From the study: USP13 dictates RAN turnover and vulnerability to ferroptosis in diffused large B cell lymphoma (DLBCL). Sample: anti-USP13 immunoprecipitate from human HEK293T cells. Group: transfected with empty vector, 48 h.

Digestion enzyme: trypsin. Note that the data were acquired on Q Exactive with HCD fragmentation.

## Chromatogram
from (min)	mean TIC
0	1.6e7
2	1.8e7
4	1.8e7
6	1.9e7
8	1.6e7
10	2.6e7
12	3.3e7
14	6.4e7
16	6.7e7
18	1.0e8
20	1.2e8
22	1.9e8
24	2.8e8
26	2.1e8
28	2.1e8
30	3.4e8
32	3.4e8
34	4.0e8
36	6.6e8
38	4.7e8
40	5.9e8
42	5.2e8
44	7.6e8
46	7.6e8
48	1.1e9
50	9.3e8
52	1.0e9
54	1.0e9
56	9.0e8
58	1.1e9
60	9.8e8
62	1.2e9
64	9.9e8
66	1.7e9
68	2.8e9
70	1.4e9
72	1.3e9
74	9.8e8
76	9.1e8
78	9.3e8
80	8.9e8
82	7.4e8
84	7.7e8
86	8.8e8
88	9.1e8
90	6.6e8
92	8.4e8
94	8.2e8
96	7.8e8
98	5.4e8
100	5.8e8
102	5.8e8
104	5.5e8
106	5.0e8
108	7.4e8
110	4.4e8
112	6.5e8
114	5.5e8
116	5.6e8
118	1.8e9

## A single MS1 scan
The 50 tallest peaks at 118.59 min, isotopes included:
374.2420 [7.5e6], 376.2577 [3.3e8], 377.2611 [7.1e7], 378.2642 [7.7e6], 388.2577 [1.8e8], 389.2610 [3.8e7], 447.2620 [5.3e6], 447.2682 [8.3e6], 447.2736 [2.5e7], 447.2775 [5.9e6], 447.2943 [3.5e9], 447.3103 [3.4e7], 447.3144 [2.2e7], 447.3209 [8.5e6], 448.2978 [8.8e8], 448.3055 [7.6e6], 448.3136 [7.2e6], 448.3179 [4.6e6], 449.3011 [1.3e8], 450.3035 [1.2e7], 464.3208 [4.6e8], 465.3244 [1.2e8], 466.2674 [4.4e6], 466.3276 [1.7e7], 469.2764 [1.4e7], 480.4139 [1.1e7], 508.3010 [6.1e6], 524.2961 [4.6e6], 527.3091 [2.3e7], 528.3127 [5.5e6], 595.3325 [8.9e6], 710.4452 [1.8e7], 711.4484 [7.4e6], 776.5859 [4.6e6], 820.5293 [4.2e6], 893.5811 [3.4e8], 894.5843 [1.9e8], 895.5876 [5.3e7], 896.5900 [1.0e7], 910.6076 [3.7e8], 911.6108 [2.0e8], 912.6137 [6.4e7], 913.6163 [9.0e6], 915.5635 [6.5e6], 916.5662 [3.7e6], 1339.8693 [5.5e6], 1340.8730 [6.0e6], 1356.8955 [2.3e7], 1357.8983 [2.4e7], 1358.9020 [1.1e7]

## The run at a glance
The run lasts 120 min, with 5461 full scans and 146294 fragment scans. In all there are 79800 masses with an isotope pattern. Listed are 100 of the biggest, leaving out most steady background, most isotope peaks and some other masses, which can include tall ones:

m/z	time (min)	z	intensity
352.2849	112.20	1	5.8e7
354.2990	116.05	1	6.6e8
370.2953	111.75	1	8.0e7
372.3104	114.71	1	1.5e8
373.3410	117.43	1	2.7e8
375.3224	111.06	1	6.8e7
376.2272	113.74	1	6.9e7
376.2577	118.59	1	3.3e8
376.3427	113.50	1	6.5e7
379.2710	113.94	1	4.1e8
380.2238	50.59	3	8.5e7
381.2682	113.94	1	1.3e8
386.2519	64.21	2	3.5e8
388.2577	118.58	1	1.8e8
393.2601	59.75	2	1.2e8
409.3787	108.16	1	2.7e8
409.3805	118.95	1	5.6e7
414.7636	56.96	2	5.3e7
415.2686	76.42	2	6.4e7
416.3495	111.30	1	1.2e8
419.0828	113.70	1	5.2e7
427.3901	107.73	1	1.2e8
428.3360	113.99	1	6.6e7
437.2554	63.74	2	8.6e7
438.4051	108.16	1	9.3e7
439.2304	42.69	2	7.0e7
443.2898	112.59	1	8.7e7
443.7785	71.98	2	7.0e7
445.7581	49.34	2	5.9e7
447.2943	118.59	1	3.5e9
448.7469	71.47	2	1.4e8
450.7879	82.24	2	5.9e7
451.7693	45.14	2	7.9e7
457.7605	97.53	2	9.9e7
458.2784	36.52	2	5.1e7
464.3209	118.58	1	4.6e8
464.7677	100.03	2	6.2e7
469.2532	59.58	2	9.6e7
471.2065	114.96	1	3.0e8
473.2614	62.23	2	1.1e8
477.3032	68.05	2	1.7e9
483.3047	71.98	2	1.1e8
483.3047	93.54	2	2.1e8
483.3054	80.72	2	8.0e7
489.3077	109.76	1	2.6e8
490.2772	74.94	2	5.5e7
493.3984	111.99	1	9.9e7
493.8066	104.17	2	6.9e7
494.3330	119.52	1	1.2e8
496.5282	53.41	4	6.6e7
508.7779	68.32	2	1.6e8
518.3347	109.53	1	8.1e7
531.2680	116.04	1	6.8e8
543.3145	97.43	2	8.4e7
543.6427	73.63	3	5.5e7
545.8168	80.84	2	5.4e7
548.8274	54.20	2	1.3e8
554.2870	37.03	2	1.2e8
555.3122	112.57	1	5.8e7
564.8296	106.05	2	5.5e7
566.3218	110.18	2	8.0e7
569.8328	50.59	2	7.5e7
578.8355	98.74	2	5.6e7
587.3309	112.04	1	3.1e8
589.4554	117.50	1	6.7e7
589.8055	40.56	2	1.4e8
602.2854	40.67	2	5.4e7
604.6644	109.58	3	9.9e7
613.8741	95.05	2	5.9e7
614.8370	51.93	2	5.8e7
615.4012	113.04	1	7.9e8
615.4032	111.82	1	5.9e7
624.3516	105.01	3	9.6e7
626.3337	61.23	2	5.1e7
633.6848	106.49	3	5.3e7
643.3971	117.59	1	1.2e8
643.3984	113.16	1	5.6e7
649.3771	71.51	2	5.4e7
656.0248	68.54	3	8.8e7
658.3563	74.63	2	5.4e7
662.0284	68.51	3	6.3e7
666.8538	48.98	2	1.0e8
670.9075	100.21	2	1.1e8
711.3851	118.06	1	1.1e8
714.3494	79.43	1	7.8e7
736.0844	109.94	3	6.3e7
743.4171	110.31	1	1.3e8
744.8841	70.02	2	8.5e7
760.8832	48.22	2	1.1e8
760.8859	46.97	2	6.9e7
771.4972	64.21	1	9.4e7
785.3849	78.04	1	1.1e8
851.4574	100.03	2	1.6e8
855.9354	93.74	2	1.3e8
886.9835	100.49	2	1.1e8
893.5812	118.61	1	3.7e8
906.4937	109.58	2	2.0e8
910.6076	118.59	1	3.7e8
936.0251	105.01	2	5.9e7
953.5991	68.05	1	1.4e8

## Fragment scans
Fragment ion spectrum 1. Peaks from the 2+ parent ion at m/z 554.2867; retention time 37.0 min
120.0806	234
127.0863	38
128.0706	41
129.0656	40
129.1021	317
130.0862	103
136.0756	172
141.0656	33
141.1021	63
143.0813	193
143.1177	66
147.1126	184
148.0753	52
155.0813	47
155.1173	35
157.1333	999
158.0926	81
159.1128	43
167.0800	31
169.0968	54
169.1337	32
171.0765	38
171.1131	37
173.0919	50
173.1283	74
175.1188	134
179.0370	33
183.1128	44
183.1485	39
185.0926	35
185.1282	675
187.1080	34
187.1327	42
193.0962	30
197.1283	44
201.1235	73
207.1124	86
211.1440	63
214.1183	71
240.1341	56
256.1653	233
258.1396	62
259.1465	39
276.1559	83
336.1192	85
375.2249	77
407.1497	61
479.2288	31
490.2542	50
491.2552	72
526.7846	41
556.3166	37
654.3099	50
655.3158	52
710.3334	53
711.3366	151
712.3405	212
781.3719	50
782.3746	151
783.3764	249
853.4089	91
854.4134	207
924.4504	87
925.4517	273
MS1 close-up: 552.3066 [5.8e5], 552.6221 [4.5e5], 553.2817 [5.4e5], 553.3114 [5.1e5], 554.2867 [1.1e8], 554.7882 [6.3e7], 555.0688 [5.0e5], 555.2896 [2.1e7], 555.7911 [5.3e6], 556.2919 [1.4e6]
Annotation: [(147.1126, "y(1) +K"), (276.1559, "y(2) +E"), (375.2249, "y(3) +V"), (490.2542, "y(4) +D"), (710.3334, "y(6) +GY"), (781.3719, "y(7) +A"), (185.1282, "b(2) +AL"), (256.1653, "b(3) +A"), (129.1021, "y(1)-H2O"), (130.0862, "y(1)-NH3"), (258.1396, "y(2)-H2O"), (157.1333, "a(2)"), (214.1183, "AAA internal"), (336.1192, "GYD internal"), (407.1497, "AGYD internal"), (136.0756, "imm Y")]
Best candidate: ALAAAGYDVEK, probability 0.99
From: Histone H1.2 (H1-2, P16403) (or a close relative)

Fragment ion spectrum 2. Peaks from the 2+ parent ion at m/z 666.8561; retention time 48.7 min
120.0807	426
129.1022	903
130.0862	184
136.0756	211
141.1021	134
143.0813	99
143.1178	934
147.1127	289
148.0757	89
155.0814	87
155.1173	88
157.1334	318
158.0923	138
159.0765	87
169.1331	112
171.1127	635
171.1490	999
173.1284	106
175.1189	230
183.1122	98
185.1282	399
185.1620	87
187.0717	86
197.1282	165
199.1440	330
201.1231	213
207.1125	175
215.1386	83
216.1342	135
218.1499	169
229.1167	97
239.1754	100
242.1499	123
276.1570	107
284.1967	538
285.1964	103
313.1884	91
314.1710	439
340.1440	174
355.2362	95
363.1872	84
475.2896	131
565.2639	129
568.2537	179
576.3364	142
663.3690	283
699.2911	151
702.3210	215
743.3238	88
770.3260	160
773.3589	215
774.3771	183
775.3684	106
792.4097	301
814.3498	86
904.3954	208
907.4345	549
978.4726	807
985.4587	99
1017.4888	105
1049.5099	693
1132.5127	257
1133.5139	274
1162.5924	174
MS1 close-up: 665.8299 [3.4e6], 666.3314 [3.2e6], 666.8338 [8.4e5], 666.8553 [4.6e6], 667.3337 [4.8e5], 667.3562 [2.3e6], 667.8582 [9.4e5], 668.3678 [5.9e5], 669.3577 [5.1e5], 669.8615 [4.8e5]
Annotation: [(147.1127, "y(1) +K"), (218.1499, "y(2) +A"), (475.2896, "y(5) +GSI"), (576.3364, "y(6) +T"), (663.3690, "y(7) +S"), (792.4097, "y(8) +E"), (907.4345, "y(9) +D"), (978.4726, "y(10) +A"), (1049.5099, "y(11) +A"), (1162.5924, "y(12) +L"), (171.1127, "b(2) +GI"), (284.1967, "b(3) +L"), (355.2362, "b(4) +A"), (129.1022, "y(1)-H2O"), (130.0862, "y(1)-NH3"), (201.1231, "y(2)-NH3"), (143.1178, "a(2)"), (143.0813, "AA internal"), (157.1334, "LA-CO internal"), (159.0765, "TG internal"), (185.1282, "LA internal"), (187.0717, "AD internal"), (285.1964, "b(3) M+1")]
Best candidate: GILAADESTGSIAK, probability 0.99
From: Fructose-bisphosphate aldolase A (ALDOA, P04075)
Probable co-eluting peptide: VVDLMAHMASKE [z=2] - b(2) 199.1440, y(2) 276.1570, b(3) 314.1710, y(3) 363.1872, y(5) 565.2639, y(6) 702.3210, y(7) 773.3589, y(8) 904.3954, y(9) 1017.4888, y(10) 1132.5127

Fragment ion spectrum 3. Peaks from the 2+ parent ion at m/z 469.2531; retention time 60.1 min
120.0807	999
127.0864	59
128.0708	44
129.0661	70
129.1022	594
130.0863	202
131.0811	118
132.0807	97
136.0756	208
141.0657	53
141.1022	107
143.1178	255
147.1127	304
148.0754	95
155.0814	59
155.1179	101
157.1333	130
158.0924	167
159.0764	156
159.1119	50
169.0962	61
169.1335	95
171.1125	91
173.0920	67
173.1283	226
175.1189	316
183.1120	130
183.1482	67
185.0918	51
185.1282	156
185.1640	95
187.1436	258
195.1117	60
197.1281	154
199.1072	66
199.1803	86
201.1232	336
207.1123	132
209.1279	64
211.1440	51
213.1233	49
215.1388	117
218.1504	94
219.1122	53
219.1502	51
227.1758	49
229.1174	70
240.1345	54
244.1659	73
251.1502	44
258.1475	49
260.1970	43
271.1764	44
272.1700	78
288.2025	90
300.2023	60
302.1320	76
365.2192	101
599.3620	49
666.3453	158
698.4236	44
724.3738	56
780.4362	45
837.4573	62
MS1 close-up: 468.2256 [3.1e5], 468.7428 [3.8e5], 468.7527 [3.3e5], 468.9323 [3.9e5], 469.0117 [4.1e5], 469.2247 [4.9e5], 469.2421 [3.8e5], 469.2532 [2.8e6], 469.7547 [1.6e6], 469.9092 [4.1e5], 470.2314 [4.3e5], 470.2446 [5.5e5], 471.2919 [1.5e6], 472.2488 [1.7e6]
Annotation: [(147.1127, "y(1) +K"), (218.1504, "y(2) +A"), (365.2192, "y(3) +F"), (666.3453, "y(6) +SDV"), (159.0764, "b(2) +TG"), (129.1022, "y(1)-H2O"), (130.0863, "y(1)-NH3"), (201.1232, "y(2)-NH3"), (141.0657, "b(2)-H2O"), (131.0811, "a(2)"), (244.1659, "a(3)"), (240.1345, "GIS-H2O internal"), (258.1475, "GIS internal"), (302.1320, "SDV internal"), (120.0807, "imm F")]
Best candidate: TGISDVFAK, probability 0.99
From: Nucleolin (NCL, P19338)

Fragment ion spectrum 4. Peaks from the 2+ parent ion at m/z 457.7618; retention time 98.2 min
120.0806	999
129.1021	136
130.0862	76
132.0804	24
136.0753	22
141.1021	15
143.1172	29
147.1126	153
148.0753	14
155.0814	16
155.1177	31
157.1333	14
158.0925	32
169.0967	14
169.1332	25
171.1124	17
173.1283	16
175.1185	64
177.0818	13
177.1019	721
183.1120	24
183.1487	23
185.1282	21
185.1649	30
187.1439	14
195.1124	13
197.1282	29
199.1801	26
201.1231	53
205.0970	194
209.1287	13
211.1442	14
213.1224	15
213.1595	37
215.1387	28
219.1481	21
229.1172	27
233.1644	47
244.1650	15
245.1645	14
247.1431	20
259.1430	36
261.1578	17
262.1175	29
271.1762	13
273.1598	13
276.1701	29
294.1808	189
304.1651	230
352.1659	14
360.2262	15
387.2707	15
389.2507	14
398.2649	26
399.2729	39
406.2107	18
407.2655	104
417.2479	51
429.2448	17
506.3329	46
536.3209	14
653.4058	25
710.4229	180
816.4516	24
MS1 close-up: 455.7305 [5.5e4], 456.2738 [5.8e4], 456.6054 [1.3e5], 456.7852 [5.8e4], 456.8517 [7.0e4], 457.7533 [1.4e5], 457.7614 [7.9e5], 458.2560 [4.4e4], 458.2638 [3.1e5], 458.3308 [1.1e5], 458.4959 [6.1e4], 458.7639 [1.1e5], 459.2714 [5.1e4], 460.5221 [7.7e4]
Annotation: [(147.1126, "y(1) +K"), (294.1808, "y(2) +F"), (407.2655, "y(3) +L"), (506.3329, "y(4) +V"), (653.4058, "y(5) +F"), (710.4229, "y(6) +G"), (429.2448, "y(7)++ +F"), (205.0970, "b(2) +GF"), (262.1175, "b(3) +G"), (129.1021, "y(1)-H2O"), (130.0862, "y(1)-NH3"), (276.1701, "y(2)-H2O"), (389.2507, "y(3)-H2O"), (177.1019, "a(2)"), (185.1649, "VL-CO internal"), (213.1595, "VL internal"), (219.1481, "FV-CO internal"), (233.1644, "LF-CO internal"), (247.1431, "FV internal"), (261.1578, "LF internal"), (304.1651, "GFV internal"), (352.1659, "FGF internal"), (360.2262, "FVL internal"), (417.2479, "GFVL internal"), (120.0806, "imm F")]
Best candidate: GFGFVLFK, probability 0.99
From: Heterogeneous nuclear ribonucleoprotein D0 (HNRNPD, Q14103) (or a close relative)

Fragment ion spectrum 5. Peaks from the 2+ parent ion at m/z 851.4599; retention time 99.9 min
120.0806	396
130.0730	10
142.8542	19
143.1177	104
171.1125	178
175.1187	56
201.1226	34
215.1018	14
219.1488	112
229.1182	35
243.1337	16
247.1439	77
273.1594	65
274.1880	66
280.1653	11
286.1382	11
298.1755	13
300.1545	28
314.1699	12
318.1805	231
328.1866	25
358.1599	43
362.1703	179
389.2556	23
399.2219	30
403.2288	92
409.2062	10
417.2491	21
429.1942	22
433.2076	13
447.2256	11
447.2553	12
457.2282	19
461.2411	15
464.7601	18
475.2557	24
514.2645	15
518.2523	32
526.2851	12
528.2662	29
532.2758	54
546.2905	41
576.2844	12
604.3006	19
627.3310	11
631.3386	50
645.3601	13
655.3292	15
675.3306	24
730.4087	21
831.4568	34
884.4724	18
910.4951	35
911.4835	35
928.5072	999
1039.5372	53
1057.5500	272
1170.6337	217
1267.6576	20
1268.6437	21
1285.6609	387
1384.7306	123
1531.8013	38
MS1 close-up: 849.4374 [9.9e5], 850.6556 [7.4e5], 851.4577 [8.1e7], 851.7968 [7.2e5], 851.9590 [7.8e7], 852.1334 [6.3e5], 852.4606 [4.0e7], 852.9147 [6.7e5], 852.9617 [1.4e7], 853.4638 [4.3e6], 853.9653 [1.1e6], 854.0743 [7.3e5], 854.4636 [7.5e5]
Annotation: [(175.1187, "y(1) +R"), (274.1880, "y(2) +V"), (403.2288, "y(3) +E"), (518.2523, "y(4) +D"), (631.3386, "y(5) +I"), (730.4087, "y(6) +V"), (831.4568, "y(7) +T"), (928.5072, "y(8) +P"), (464.7601, "y(8)++"), (1057.5500, "y(9) +E"), (1170.6337, "y(10) +L"), (1285.6609, "y(11) +D"), (1384.7306, "y(12) +V"), (1531.8013, "y(13) +F"), (171.1125, "b(2) +AV"), (318.1805, "b(3) +F"), (417.2491, "b(4) +V"), (532.2758, "b(5) +D"), (645.3601, "b(6) +L"), (910.4951, "y(8)-H2O"), (911.4835, "y(8)-NH3"), (1039.5372, "y(9)-H2O"), (1267.6576, "y(11)-H2O"), (1268.6437, "y(11)-NH3"), (514.2645, "b(5)-H2O"), (143.1177, "a(2)"), (389.2556, "a(4)"), (201.1226, "TV internal"), (215.1018, "VD internal"), (219.1488, "VF-CO internal"), (229.1182, "DL internal"), (243.1337, "LE internal"), (247.1439, "VF internal"), (280.1653, "PTV-H2O internal"), (298.1755, "PTV internal"), (328.1866, "VDL internal"), (358.1599, "DLE internal"), (362.1703, "FVD internal"), (457.2282, "VDLE internal"), (461.2411, "VFVD internal"), (475.2557, "FVDL internal"), (526.2851, "PTVID internal"), (655.3292, "PTVIDE internal"), (120.0806, "imm F")]
Best candidate: AVFVDLEPTVIDEVR, probability 0.99
From: Tubulin alpha-1B chain (TUBA1B, P68363) (or a close relative)

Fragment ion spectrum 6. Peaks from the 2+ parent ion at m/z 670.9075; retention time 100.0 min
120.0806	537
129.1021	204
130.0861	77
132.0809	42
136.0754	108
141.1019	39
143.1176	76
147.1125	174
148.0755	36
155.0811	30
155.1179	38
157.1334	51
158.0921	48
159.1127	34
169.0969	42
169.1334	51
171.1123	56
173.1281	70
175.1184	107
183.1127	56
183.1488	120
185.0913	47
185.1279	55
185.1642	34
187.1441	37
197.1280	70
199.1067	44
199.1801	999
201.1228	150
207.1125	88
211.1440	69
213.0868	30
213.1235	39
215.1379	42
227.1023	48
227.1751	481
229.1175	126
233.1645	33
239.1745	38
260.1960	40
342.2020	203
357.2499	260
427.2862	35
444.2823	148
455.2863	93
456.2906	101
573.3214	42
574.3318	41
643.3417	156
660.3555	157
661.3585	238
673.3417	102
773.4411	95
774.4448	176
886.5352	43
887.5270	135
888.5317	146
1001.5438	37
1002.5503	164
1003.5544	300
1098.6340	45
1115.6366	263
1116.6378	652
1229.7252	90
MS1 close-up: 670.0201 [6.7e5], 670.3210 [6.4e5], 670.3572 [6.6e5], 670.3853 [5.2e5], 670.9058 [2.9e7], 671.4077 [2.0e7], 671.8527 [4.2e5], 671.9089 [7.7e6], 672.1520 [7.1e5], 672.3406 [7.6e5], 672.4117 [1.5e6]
Annotation: [(147.1125, "y(1) +K"), (260.1960, "y(2) +I"), (357.2499, "y(3) +P"), (444.2823, "y(4) +S"), (573.3214, "y(5) +E"), (660.3555, "y(6) +S"), (773.4411, "y(7) +I"), (886.5352, "y(8) +L"), (1001.5438, "y(9) +D"), (227.1751, "b(2) +II"), (455.2863, "b(4) +LD"), (129.1021, "y(1)-H2O"), (130.0861, "y(1)-NH3"), (199.1801, "a(2)"), (427.2862, "a(4)"), (342.2020, "ILD internal")]
Best candidate: IILDLISESPIK, probability 0.99
From: Heterogeneous nuclear ribonucleoprotein K (HNRNPK, P61978)

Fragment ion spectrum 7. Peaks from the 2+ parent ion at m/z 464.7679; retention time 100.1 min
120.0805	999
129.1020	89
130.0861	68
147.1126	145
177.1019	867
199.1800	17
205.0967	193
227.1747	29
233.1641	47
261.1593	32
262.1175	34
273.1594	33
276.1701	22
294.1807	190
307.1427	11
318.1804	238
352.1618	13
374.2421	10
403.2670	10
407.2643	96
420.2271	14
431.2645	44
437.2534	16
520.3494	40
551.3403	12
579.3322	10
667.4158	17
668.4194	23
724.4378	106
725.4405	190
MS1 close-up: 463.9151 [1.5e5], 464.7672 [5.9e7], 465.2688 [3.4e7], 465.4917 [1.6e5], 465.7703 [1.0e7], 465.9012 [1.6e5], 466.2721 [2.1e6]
Annotation: [(147.1126, "y(1) +K"), (294.1807, "y(2) +F"), (407.2643, "y(3) +L"), (520.3494, "y(4) +I"), (667.4158, "y(5) +F"), (724.4378, "y(6) +G"), (205.0967, "b(2) +GF"), (262.1175, "b(3) +G"), (129.1020, "y(1)-H2O"), (130.0861, "y(1)-NH3"), (276.1701, "y(2)-H2O"), (177.1019, "a(2)"), (199.1800, "IL-CO internal"), (227.1747, "IL internal"), (233.1641, "FI-CO internal"), (261.1593, "FI internal"), (318.1804, "GFI internal"), (352.1618, "FGF internal"), (374.2421, "FIL internal"), (431.2645, "GFIL internal"), (120.0805, "imm F")]
Best candidate: GFGFILFK, probability 0.99
From: Heterogeneous nuclear ribonucleoprotein A/B (HNRNPAB, Q99729)

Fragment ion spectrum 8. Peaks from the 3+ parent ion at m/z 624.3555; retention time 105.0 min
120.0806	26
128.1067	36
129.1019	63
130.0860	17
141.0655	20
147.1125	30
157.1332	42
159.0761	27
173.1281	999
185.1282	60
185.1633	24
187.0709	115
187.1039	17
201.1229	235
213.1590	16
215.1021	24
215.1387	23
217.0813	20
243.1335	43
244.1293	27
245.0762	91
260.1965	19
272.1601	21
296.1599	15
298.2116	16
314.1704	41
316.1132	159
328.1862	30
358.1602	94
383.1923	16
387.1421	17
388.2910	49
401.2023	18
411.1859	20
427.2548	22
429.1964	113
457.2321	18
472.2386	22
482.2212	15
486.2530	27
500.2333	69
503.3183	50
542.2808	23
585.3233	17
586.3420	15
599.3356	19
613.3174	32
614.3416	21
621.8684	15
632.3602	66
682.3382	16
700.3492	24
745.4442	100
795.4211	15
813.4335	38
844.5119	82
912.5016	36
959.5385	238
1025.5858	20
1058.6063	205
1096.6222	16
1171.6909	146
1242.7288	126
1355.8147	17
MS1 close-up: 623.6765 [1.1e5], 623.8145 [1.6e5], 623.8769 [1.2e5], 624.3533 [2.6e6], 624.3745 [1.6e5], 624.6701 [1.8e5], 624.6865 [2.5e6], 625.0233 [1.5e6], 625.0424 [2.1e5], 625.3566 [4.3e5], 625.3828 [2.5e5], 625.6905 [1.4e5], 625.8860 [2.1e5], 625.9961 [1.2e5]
Annotation: [(147.1125, "y(1) +K"), (260.1965, "y(2) +L"), (388.2910, "y(3) +K"), (503.3183, "y(4) +D"), (632.3602, "y(5) +E"), (745.4442, "y(6) +L"), (844.5119, "y(7) +V"), (959.5385, "y(8) +D"), (1058.6063, "y(9) +V"), (1171.6909, "y(10) +L"), (1242.7288, "y(11) +A"), (621.8684, "y(11)++"), (1355.8147, "y(12) +L"), (201.1229, "b(2) +SL"), (272.1601, "b(3) +A"), (700.3492, "b(7)"), (813.4335, "b(8) +L"), (912.5016, "b(9) +V"), (129.1019, "y(1)-H2O"), (130.0860, "y(1)-NH3"), (682.3382, "b(7)-H2O"), (795.4211, "b(8)-H2O"), (173.1281, "a(2)"), (157.1332, "LA-CO internal"), (159.0761, "AD-CO internal"), (185.1282, "LA internal"), (185.1633, "LV-CO internal"), (187.0709, "AD internal"), (187.1039, "VD-CO internal"), (213.1590, "LV internal"), (215.1021, "VD internal"), (215.1387, "EL-CO internal"), (217.0813, "DE-CO internal"), (243.1335, "EL internal"), (244.1293, "DK internal"), (245.0762, "DE internal"), (296.1599, "ELA-H2O internal"), (298.2116, "LAL internal"), (314.1704, "ELA internal"), (316.1132, "ADE internal"), (328.1862, "LVD internal"), (358.1602, "DEL internal"), (427.2548, "ELAL internal"), (429.1964, "LADE internal"), (457.2321, "DVLE internal"), (486.2530, "LEDK internal")]
Best candidate: SLADELALVDVLEDKLK, probability 0.99
From: L-lactate dehydrogenase B chain (LDHB, P07195)

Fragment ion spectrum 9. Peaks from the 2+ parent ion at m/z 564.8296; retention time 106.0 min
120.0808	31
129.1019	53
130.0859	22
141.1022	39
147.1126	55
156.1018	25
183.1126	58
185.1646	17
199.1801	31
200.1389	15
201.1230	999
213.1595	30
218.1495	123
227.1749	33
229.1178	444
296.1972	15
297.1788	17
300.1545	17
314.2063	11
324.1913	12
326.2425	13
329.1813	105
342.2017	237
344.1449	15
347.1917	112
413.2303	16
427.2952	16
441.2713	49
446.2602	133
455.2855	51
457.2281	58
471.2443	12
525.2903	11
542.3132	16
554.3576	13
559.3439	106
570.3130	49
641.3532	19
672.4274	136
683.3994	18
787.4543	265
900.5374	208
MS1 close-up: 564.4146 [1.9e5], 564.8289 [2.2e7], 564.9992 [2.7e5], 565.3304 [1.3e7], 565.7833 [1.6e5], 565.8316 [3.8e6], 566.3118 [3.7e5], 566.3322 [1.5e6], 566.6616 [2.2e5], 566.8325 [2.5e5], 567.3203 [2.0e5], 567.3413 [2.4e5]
Annotation: [(147.1126, "y(1) +K"), (218.1495, "y(2) +A"), (347.1917, "y(3) +E"), (446.2602, "y(4) +V"), (559.3439, "y(5) +L"), (672.4274, "y(6) +L"), (787.4543, "y(7) +D"), (900.5374, "y(8) +L"), (229.1178, "b(2) +DL"), (342.2017, "b(3) +L"), (457.2281, "b(4) +D"), (570.3130, "b(5) +L"), (683.3994, "b(6) +L"), (129.1019, "y(1)-H2O"), (130.0859, "y(1)-NH3"), (200.1389, "y(2)-H2O"), (329.1813, "y(3)-H2O"), (542.3132, "y(5)-NH3"), (324.1913, "b(3)-H2O"), (201.1230, "a(2)"), (314.2063, "a(3)"), (185.1646, "LV-CO internal"), (199.1801, "LL-CO internal"), (213.1595, "LV internal"), (227.1749, "LL internal"), (300.1545, "VEA internal"), (326.2425, "LLV internal"), (441.2713, "DLLV internal"), (455.2855, "LLDL internal")]
Best candidate: DLLDLLVEAK, probability 0.99
From: ATP-dependent RNA helicase DDX3X (DDX3X, O00571) (or a close relative)

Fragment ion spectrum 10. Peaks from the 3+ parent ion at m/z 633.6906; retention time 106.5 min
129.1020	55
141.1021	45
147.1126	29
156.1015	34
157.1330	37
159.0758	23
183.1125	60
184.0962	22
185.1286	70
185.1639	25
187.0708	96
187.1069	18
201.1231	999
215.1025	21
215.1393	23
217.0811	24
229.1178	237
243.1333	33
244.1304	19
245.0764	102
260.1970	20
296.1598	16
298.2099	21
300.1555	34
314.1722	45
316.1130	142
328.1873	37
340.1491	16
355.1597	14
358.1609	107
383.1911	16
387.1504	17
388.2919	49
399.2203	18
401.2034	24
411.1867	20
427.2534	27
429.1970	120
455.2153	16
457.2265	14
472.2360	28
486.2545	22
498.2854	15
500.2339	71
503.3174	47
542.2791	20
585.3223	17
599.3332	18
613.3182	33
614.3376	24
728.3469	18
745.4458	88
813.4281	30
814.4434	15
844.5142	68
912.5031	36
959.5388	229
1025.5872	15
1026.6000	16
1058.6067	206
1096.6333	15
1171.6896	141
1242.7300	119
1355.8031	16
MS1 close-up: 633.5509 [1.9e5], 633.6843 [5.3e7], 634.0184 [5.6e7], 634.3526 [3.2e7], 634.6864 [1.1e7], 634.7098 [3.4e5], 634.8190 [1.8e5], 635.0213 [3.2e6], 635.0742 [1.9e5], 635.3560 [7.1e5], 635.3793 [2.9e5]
Annotation: [(147.1126, "y(1) +K"), (260.1970, "y(2) +L"), (388.2919, "y(3) +K"), (503.3174, "y(4) +D"), (745.4458, "y(6) +IE"), (844.5142, "y(7) +V"), (959.5388, "y(8) +D"), (1058.6067, "y(9) +V"), (1171.6896, "y(10) +L"), (1242.7300, "y(11) +A"), (1355.8031, "y(12) +L"), (229.1178, "b(2) +DL"), (300.1555, "b(3) +A"), (728.3469, "b(7)"), (129.1020, "y(1)-H2O"), (201.1231, "a(2)"), (157.1330, "LA-CO internal"), (159.0758, "AD-CO internal"), (185.1286, "LA internal"), (187.0708, "AD internal"), (187.1069, "VD-CO internal"), (215.1025, "VD internal"), (215.1393, "EL-CO internal"), (217.0811, "DE-CO internal"), (243.1333, "EL internal"), (244.1304, "DK internal"), (245.0764, "DE internal"), (296.1598, "ELA-H2O internal"), (298.2099, "LAL internal"), (314.1722, "ELA internal"), (316.1130, "ADE internal"), (328.1873, "LVD internal"), (340.1491, "DEL-H2O internal"), (358.1609, "DEL internal"), (399.2203, "ALVD internal"), (427.2534, "ELAL internal"), (429.1970, "LADE internal"), (457.2265, "DVIE internal"), (486.2545, "IEDK internal")]
Best candidate: DLADELALVDVIEDKLK, probability 0.90
From: L-lactate dehydrogenase A chain (LDHA, P00338)

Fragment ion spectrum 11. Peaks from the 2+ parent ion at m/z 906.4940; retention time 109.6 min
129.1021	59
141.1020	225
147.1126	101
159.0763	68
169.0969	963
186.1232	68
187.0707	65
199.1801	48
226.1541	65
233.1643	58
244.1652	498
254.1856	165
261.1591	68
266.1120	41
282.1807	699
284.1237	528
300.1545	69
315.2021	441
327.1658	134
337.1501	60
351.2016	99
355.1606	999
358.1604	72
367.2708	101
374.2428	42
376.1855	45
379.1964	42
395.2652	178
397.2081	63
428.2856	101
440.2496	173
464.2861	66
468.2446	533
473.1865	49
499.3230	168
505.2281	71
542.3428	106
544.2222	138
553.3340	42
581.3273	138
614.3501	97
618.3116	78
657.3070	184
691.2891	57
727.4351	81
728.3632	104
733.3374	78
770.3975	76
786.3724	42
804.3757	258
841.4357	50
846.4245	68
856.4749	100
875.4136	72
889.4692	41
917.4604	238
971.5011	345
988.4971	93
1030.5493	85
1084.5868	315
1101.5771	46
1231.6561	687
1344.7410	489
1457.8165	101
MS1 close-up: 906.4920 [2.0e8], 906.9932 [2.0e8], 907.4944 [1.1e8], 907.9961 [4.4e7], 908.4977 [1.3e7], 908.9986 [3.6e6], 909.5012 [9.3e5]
Annotation: [(147.1126, "y(1) +K"), (244.1652, "y(2) +P"), (315.2021, "y(3) +A"), (428.2856, "y(4) +I"), (499.3230, "y(5) +A"), (614.3501, "y(6) +D"), (727.4351, "y(7) +L"), (856.4749, "y(8) +E"), (971.5011, "y(9) +D"), (1084.5868, "y(10) +I"), (1231.6561, "y(11) +F"), (1344.7410, "y(12) +I"), (1457.8165, "y(13) +I"), (187.0707, "b(2) +N(deam)A"), (284.1237, "b(3) +P"), (355.1606, "b(4) +A"), (468.2446, "b(5) +I"), (581.3273, "b(6) +I"), (129.1021, "y(1)-H2O"), (226.1541, "y(2)-H2O"), (266.1120, "b(3)-H2O"), (337.1501, "b(4)-H2O"), (159.0763, "a(2)"), (327.1658, "a(4)"), (440.2496, "a(5)"), (553.3340, "a(6)"), (141.1020, "AP-CO internal"), (169.0969, "AP internal"), (233.1643, "IF-CO internal"), (261.1591, "IF internal"), (282.1807, "PAI internal"), (300.1545, "LDA internal"), (358.1604, "IDE internal"), (374.2428, "IIF internal"), (376.1855, "FID internal"), (395.2652, "PAII internal"), (473.1865, "DELD internal"), (505.2281, "FIDE internal")]
Best candidate: N(deam)APAIIFIDELDAIAPK, probability 0.98
From: Transitional endoplasmic reticulum ATPase (VCP, P55072)

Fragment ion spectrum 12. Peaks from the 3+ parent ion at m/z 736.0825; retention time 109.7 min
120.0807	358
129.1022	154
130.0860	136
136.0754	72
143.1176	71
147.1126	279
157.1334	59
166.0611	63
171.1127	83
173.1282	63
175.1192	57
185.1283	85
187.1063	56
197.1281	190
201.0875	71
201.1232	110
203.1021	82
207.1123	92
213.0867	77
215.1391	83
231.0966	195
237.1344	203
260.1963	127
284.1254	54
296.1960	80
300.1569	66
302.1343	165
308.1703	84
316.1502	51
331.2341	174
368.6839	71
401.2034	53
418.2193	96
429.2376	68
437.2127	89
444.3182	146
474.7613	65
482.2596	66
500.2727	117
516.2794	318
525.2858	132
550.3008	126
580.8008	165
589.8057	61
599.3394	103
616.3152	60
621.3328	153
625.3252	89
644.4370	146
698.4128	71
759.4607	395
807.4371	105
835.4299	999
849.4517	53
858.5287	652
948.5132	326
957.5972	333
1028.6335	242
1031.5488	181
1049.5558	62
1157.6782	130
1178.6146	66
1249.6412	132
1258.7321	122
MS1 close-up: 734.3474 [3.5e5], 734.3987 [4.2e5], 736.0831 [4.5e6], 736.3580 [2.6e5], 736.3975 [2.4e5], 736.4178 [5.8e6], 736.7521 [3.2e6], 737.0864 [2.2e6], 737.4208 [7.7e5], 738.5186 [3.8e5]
Annotation: [(147.1126, "y(1) +K"), (260.1963, "y(2) +I"), (331.2341, "y(3) +A"), (444.3182, "y(4) +L"), (644.4370, "y(6) +SI"), (759.4607, "y(7) +D"), (858.5287, "y(8) +V"), (957.5972, "y(9) +V"), (1028.6335, "y(10) +A"), (1157.6782, "y(11) +E"), (1258.7321, "y(12) +T"), (237.1344, "b(2) +VH"), (308.1703, "b(3) +A"), (437.2127, "b(4) +E"), (550.3008, "b(5) +L"), (621.3328, "b(6) +A"), (368.6839, "b(7)++ +D"), (835.4299, "b(8) +V"), (418.2193, "b(8)++"), (948.5132, "b(9) +L"), (474.7613, "b(9)++"), (1049.5558, "b(10) +T"), (525.2858, "b(10)++"), (1178.6146, "b(11) +E"), (589.8057, "b(11)++"), (1249.6412, "b(12) +A"), (625.3252, "b(12)++"), (129.1022, "y(1)-H2O"), (130.0860, "y(1)-NH3"), (1031.5488, "b(10)-H2O"), (516.2794, "b(10)-H2O++"), (580.8008, "b(11)-H2O++"), (616.3152, "b(12)-H2O++"), (807.4371, "a(8)"), (143.1176, "AV-CO internal"), (157.1334, "LA-CO internal"), (171.1127, "AV internal"), (173.1282, "SI-CO internal"), (185.1283, "LA internal"), (197.1281, "LT-H2O internal"), (201.0875, "AE internal"), (201.1232, "SI internal"), (203.1021, "TE-CO internal"), (213.0867, "TE-H2O internal"), (215.1391, "LT internal"), (231.0966, "TE internal"), (284.1254, "TEA-H2O internal"), (300.1569, "LAD internal"), (302.1343, "TEA internal"), (316.1502, "DSI internal"), (401.2034, "TEAV internal"), (429.2376, "DVLT internal")]
Best candidate: VHAELADVLTEAVVDSILAIK, probability 0.99
From: T-complex protein 1 subunit zeta (CCT6A, P40227)

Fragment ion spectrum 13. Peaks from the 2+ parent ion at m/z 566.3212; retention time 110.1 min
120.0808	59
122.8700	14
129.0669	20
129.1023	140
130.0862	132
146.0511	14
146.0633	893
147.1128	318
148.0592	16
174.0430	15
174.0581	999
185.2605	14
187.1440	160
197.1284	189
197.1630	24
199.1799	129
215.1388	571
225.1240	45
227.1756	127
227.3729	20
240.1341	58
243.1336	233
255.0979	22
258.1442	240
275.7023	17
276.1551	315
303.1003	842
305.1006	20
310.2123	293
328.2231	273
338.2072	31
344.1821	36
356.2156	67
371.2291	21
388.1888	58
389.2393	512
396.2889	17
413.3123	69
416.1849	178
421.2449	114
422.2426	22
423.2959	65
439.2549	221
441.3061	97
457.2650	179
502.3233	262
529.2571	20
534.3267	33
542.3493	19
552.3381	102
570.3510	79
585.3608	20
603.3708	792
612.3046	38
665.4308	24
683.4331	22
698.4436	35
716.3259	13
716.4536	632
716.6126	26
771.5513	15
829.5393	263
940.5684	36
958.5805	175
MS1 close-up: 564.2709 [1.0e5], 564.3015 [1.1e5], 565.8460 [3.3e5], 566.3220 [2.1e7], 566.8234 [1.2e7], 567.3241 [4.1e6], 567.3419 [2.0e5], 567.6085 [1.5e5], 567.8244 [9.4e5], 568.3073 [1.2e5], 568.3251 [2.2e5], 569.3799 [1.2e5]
Annotation: [(147.1128, "y(1) +K"), (276.1551, "y(2) +E"), (389.2393, "y(3) +L"), (502.3233, "y(4) +I"), (603.3708, "y(5) +T"), (716.4536, "y(6) +I"), (829.5393, "y(7) +L"), (958.5805, "y(8) +E"), (174.0581, "b(1) +(ac)-M"), (303.1003, "b(2) +E"), (416.1849, "b(3) +L"), (129.1023, "y(1)-H2O"), (130.0862, "y(1)-NH3"), (258.1442, "y(2)-H2O"), (371.2291, "y(3)-H2O"), (585.3608, "y(5)-H2O"), (698.4436, "y(6)-H2O"), (940.5684, "y(8)-H2O"), (612.3046, "b(5)-H2O"), (146.0633, "a(1)"), (388.1888, "a(3)"), (187.1440, "IT-CO internal"), (197.1284, "IT-H2O internal"), (199.1799, "LI-CO internal"), (215.1388, "IT internal"), (225.1240, "EL-H2O internal"), (227.1756, "LI internal"), (243.1336, "EL internal"), (310.2123, "LIT-H2O internal"), (328.2231, "LIT internal"), (338.2072, "ELI-H2O internal"), (356.2156, "ELI internal"), (441.3061, "LITI internal"), (457.2650, "ELIT internal")]
Best candidate: (ac)-MELITILEK, probability 0.99
From: Importin subunit beta-1 (KPNB1, Q14974)

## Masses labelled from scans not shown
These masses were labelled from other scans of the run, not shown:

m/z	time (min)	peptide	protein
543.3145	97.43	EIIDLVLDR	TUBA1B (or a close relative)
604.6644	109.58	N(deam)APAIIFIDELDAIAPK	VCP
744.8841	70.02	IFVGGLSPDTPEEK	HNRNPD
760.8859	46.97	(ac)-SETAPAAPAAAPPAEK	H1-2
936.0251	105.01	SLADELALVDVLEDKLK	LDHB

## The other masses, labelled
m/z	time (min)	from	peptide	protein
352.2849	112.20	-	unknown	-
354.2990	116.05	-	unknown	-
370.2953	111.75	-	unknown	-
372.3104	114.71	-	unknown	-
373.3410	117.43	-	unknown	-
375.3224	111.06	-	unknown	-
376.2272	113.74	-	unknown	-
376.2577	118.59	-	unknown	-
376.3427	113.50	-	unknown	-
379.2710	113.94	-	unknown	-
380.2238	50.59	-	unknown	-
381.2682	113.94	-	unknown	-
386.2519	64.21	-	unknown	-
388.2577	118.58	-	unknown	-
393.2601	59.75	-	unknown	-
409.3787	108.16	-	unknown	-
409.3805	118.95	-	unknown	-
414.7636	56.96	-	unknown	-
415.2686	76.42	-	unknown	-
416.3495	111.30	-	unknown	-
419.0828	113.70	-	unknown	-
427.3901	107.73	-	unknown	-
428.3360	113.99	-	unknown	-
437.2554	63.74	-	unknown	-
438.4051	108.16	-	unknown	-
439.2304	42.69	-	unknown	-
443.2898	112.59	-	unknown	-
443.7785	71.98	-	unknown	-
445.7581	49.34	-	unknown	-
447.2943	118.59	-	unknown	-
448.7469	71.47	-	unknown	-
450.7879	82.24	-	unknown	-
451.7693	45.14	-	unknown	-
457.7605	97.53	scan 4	GFGFVLFK	HNRNPD (or a close relative)
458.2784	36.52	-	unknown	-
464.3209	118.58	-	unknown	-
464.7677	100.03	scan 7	GFGFILFK	HNRNPAB
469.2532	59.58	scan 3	TGISDVFAK	NCL
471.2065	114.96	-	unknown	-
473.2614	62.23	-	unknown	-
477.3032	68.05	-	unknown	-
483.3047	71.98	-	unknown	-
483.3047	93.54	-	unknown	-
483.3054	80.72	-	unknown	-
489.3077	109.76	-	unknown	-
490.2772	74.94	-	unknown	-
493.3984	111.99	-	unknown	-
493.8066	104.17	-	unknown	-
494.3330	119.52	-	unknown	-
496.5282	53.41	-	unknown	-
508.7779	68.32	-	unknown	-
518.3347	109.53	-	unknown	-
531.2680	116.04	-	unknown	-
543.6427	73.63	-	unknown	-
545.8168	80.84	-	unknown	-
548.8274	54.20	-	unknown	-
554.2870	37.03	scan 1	ALAAAGYDVEK	H1-2 (or a close relative)
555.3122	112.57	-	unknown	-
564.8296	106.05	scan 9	DLLDLLVEAK	DDX3X (or a close relative)
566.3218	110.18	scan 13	(ac)-MELITILEK	KPNB1
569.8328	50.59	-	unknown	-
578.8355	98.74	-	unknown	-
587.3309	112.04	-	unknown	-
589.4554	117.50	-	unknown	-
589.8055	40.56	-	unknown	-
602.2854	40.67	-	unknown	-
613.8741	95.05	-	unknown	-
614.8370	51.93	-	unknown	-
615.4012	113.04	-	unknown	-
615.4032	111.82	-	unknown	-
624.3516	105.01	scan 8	SLADELALVDVLEDKLK	LDHB
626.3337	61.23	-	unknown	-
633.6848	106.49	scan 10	DLADELALVDVIEDKLK	LDHA
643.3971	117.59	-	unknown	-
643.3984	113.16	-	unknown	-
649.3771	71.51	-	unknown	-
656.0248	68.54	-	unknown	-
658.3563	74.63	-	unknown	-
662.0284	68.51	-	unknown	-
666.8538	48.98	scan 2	GILAADESTGSIAK	ALDOA
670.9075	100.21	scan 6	IILDLISESPIK	HNRNPK
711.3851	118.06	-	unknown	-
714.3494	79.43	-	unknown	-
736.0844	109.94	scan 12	VHAELADVLTEAVVDSILAIK	CCT6A
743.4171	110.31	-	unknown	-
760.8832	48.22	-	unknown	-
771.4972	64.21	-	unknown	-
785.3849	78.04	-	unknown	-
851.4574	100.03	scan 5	AVFVDLEPTVIDEVR	TUBA1B (or a close relative)
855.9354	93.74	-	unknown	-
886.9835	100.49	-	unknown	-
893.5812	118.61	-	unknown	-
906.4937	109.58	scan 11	N(deam)APAIIFIDELDAIAPK	VCP
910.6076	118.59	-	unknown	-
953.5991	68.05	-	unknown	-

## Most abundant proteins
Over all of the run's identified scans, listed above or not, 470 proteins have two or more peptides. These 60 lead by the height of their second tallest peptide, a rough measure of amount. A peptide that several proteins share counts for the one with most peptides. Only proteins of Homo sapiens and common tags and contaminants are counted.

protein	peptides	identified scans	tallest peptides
Histone H1.2 (H1-2, P16403)	9	45	1.2e8 1.1e8 6.9e7
Heterogeneous nuclear ribonucleoprotein D0 (HNRNPD, Q14103)	3	9	9.9e7 8.5e7 0
Tubulin alpha-1B chain (TUBA1B, P68363) (or a close relative)	9	38	1.6e8 8.4e7 1.7e7
Actin, cytoplasmic 2 (ACTG1, P63261) (or a close relative)	12	57	5.0e7 4.4e7 3.4e7
Heterogeneous nuclear ribonucleoprotein K (HNRNPK, P61978)	6	68	1.1e8 4.0e7 4.3e6
60 kDa heat shock protein, mitochondrial (HSPD1, P10809)	14	54	4.1e7 3.9e7 2.1e7
T-complex protein 1 subunit zeta (CCT6A, P40227)	8	18	6.3e7 3.4e7 1.8e7
Histone H4 (H4C1, P62805)	8	35	4.1e7 3.2e7 1.5e7
ATP synthase F(1) complex subunit beta, mitochondrial (ATP5F1B, P06576)	9	29	4.3e7 3.2e7 1.2e7
L-lactate dehydrogenase B chain (LDHB, P07195)	9	24	9.6e7 2.9e7 2.7e7
ATP synthase F(1) complex subunit alpha, mitochondrial (ATP5F1A, P25705)	9	36	2.9e7 2.6e7 2.2e7
Polypyrimidine tract-binding protein 1 (PTBP1, P26599)	5	9	2.7e7 2.5e7 3.9e6
L-lactate dehydrogenase A chain (LDHA, P00338)	6	17	5.3e7 2.3e7 2.0e7
T-complex protein 1 subunit theta (CCT8, P50990)	10	24	4.6e7 1.8e7 1.7e7
Elongation factor 1-alpha 1 (EEF1A1, P68104) (or a close relative)	6	22	5.3e7 1.8e7 7.1e6
Heterogeneous nuclear ribonucleoprotein U (HNRNPU, Q00839)	5	14	4.5e7 1.8e7 1.5e7
Peroxiredoxin-6 (PRDX6, P30041)	5	11	2.0e7 1.8e7 7.1e6
Poly [ADP-ribose] polymerase 1 (PARP1, P09874)	15	60	2.1e7 1.6e7 1.3e7
Creatine kinase B-type (CKB, P12277)	5	51	1.7e7 1.6e7 4.7e6
Malate dehydrogenase, mitochondrial (MDH2, P40926)	5	15	2.9e7 1.6e7 1.5e7
Heterogeneous nuclear ribonucleoprotein A/B (HNRNPAB, Q99729)	7	21	6.2e7 1.5e7 3.3e6
Transitional endoplasmic reticulum ATPase (VCP, P55072)	7	18	2.0e8 1.5e7 3.5e6
Ras-related protein Rab-7a (RAB7A, P51149)	2	6	1.5e7 1.5e7
Elongation factor 1-gamma (EEF1G, P26641)	4	8	2.0e7 1.4e7 3.7e6
Heat shock cognate 71 kDa protein (HSPA8, P11142)	16	45	3.0e7 1.3e7 8.7e6
Pyruvate kinase PKM (PKM, P14618)	10	36	6.4e7 1.3e7 1.3e7
Tubulin beta chain (TUBB, P07437)	8	30	2.1e7 1.3e7 8.0e6
Peptidyl-prolyl cis-trans isomerase A (PPIA, P62937)	4	16	5.9e7 1.3e7 1.6e6
Peptidyl-prolyl cis-trans isomerase B (PPIB, P23284)	5	7	3.6e7 1.3e7 7.5e6
X-ray repair cross-complementing protein 6 (XRCC6, P12956)	11	30	2.0e7 1.2e7 6.2e6
Alpha-2-macroglobulin (A2M, Q7SIH1, Bos taurus), a common contaminant	9	20	1.4e7 1.2e7 1.1e7
Non-selective voltage-gated ion channel VDAC2 (VDAC2, P45880)	2	17	3.7e7 1.2e7
Hypoxanthine-guanine phosphoribosyltransferase (HPRT1, P00492)	3	5	3.1e7 1.2e7 4.7e6
Heterogeneous nuclear ribonucleoproteins A2/B1 (HNRNPA2B1, P22626)	10	69	1.6e7 1.1e7 1.1e7
Elongation factor 2 (EEF2, P13639)	12	42	1.0e8 1.1e7 3.7e6
Nucleolin (NCL, P19338)	11	33	9.6e7 1.1e7 6.8e6
X-ray repair cross-complementing protein 5 (XRCC5, P13010)	11	25	1.8e7 1.1e7 4.5e6
T-complex protein 1 subunit beta (CCT2, P78371)	8	25	1.2e7 1.1e7 8.8e6
Protein disulfide-isomerase (P4HB, P07237)	6	24	1.2e7 1.1e7 6.2e6
Histone H2A.Z (H2AZ1, P0C0S5) (or a close relative)	3	10	1.6e7 1.1e7 9.9e6
Phosphoglycerate kinase 1 (PGK1, P00558)	7	15	1.9e7 1.0e7 7.6e6
ATP-citrate synthase (ACLY, P53396)	4	8	1.5e7 1.0e7 2.0e6
Albumin (ALB, P02769, Bos taurus), a common contaminant	9	25	2.2e7 9.7e6 7.3e6
Heterogeneous nuclear ribonucleoprotein C-like 1 (HNRNPCL1, O60812) (or a close relative)	3	6	1.2e7 9.3e6 8.5e5
Interleukin enhancer-binding factor 2 (ILF2, Q12905)	5	18	2.3e7 9.1e6 5.4e6
ATP-dependent RNA helicase A (DHX9, Q08211)	7	21	9.6e6 9.0e6 5.5e6
T-complex protein 1 subunit delta (CCT4, P50991)	7	15	1.6e7 9.0e6 7.3e6
C-1-tetrahydrofolate synthase, cytoplasmic (MTHFD1, P11586)	8	12	1.3e7 8.9e6 7.0e6
Cullin-associated NEDD8-dissociated protein 1 (CAND1, Q86VP6)	8	11	8.8e6 8.6e6 5.1e6
Large ribosomal subunit protein uL22 (RPL17, P18621)	2	5	8.9e6 8.6e6
ATP-dependent RNA helicase DDX3X (DDX3X, O00571)	4	7	5.5e7 8.4e6 9.0e5
RNA-binding motif protein, X chromosome (RBMX, P38159) (or a close relative)	2	7	1.0e7 8.3e6
Endoplasmic reticulum chaperone BiP (HSPA5, P11021)	9	21	8.6e6 8.1e6 3.5e6
Interleukin enhancer-binding factor 3 (ILF3, Q12906)	4	6	9.5e6 8.1e6 2.8e5
Serine hydroxymethyltransferase, mitochondrial (SHMT2, P34897)	7	14	1.0e7 7.8e6 2.4e6
Importin subunit alpha-1 (KPNA2, P52292)	2	7	9.4e6 7.7e6
Peroxiredoxin-2 (PRDX2, P32119)	3	10	1.5e7 7.3e6 4.7e6
Large ribosomal subunit protein uL1 (RPL10A, P62906)	3	17	1.3e7 7.1e6 3.7e6
Ubiquitin-ribosomal protein eL40 fusion protein (UBA52, P62987) (or a close relative)	4	20	8.4e7 6.8e6 3.9e6
Proteasome subunit alpha type-4 (PSMA4, P25789)	3	6	1.6e7 6.8e6 1.4e6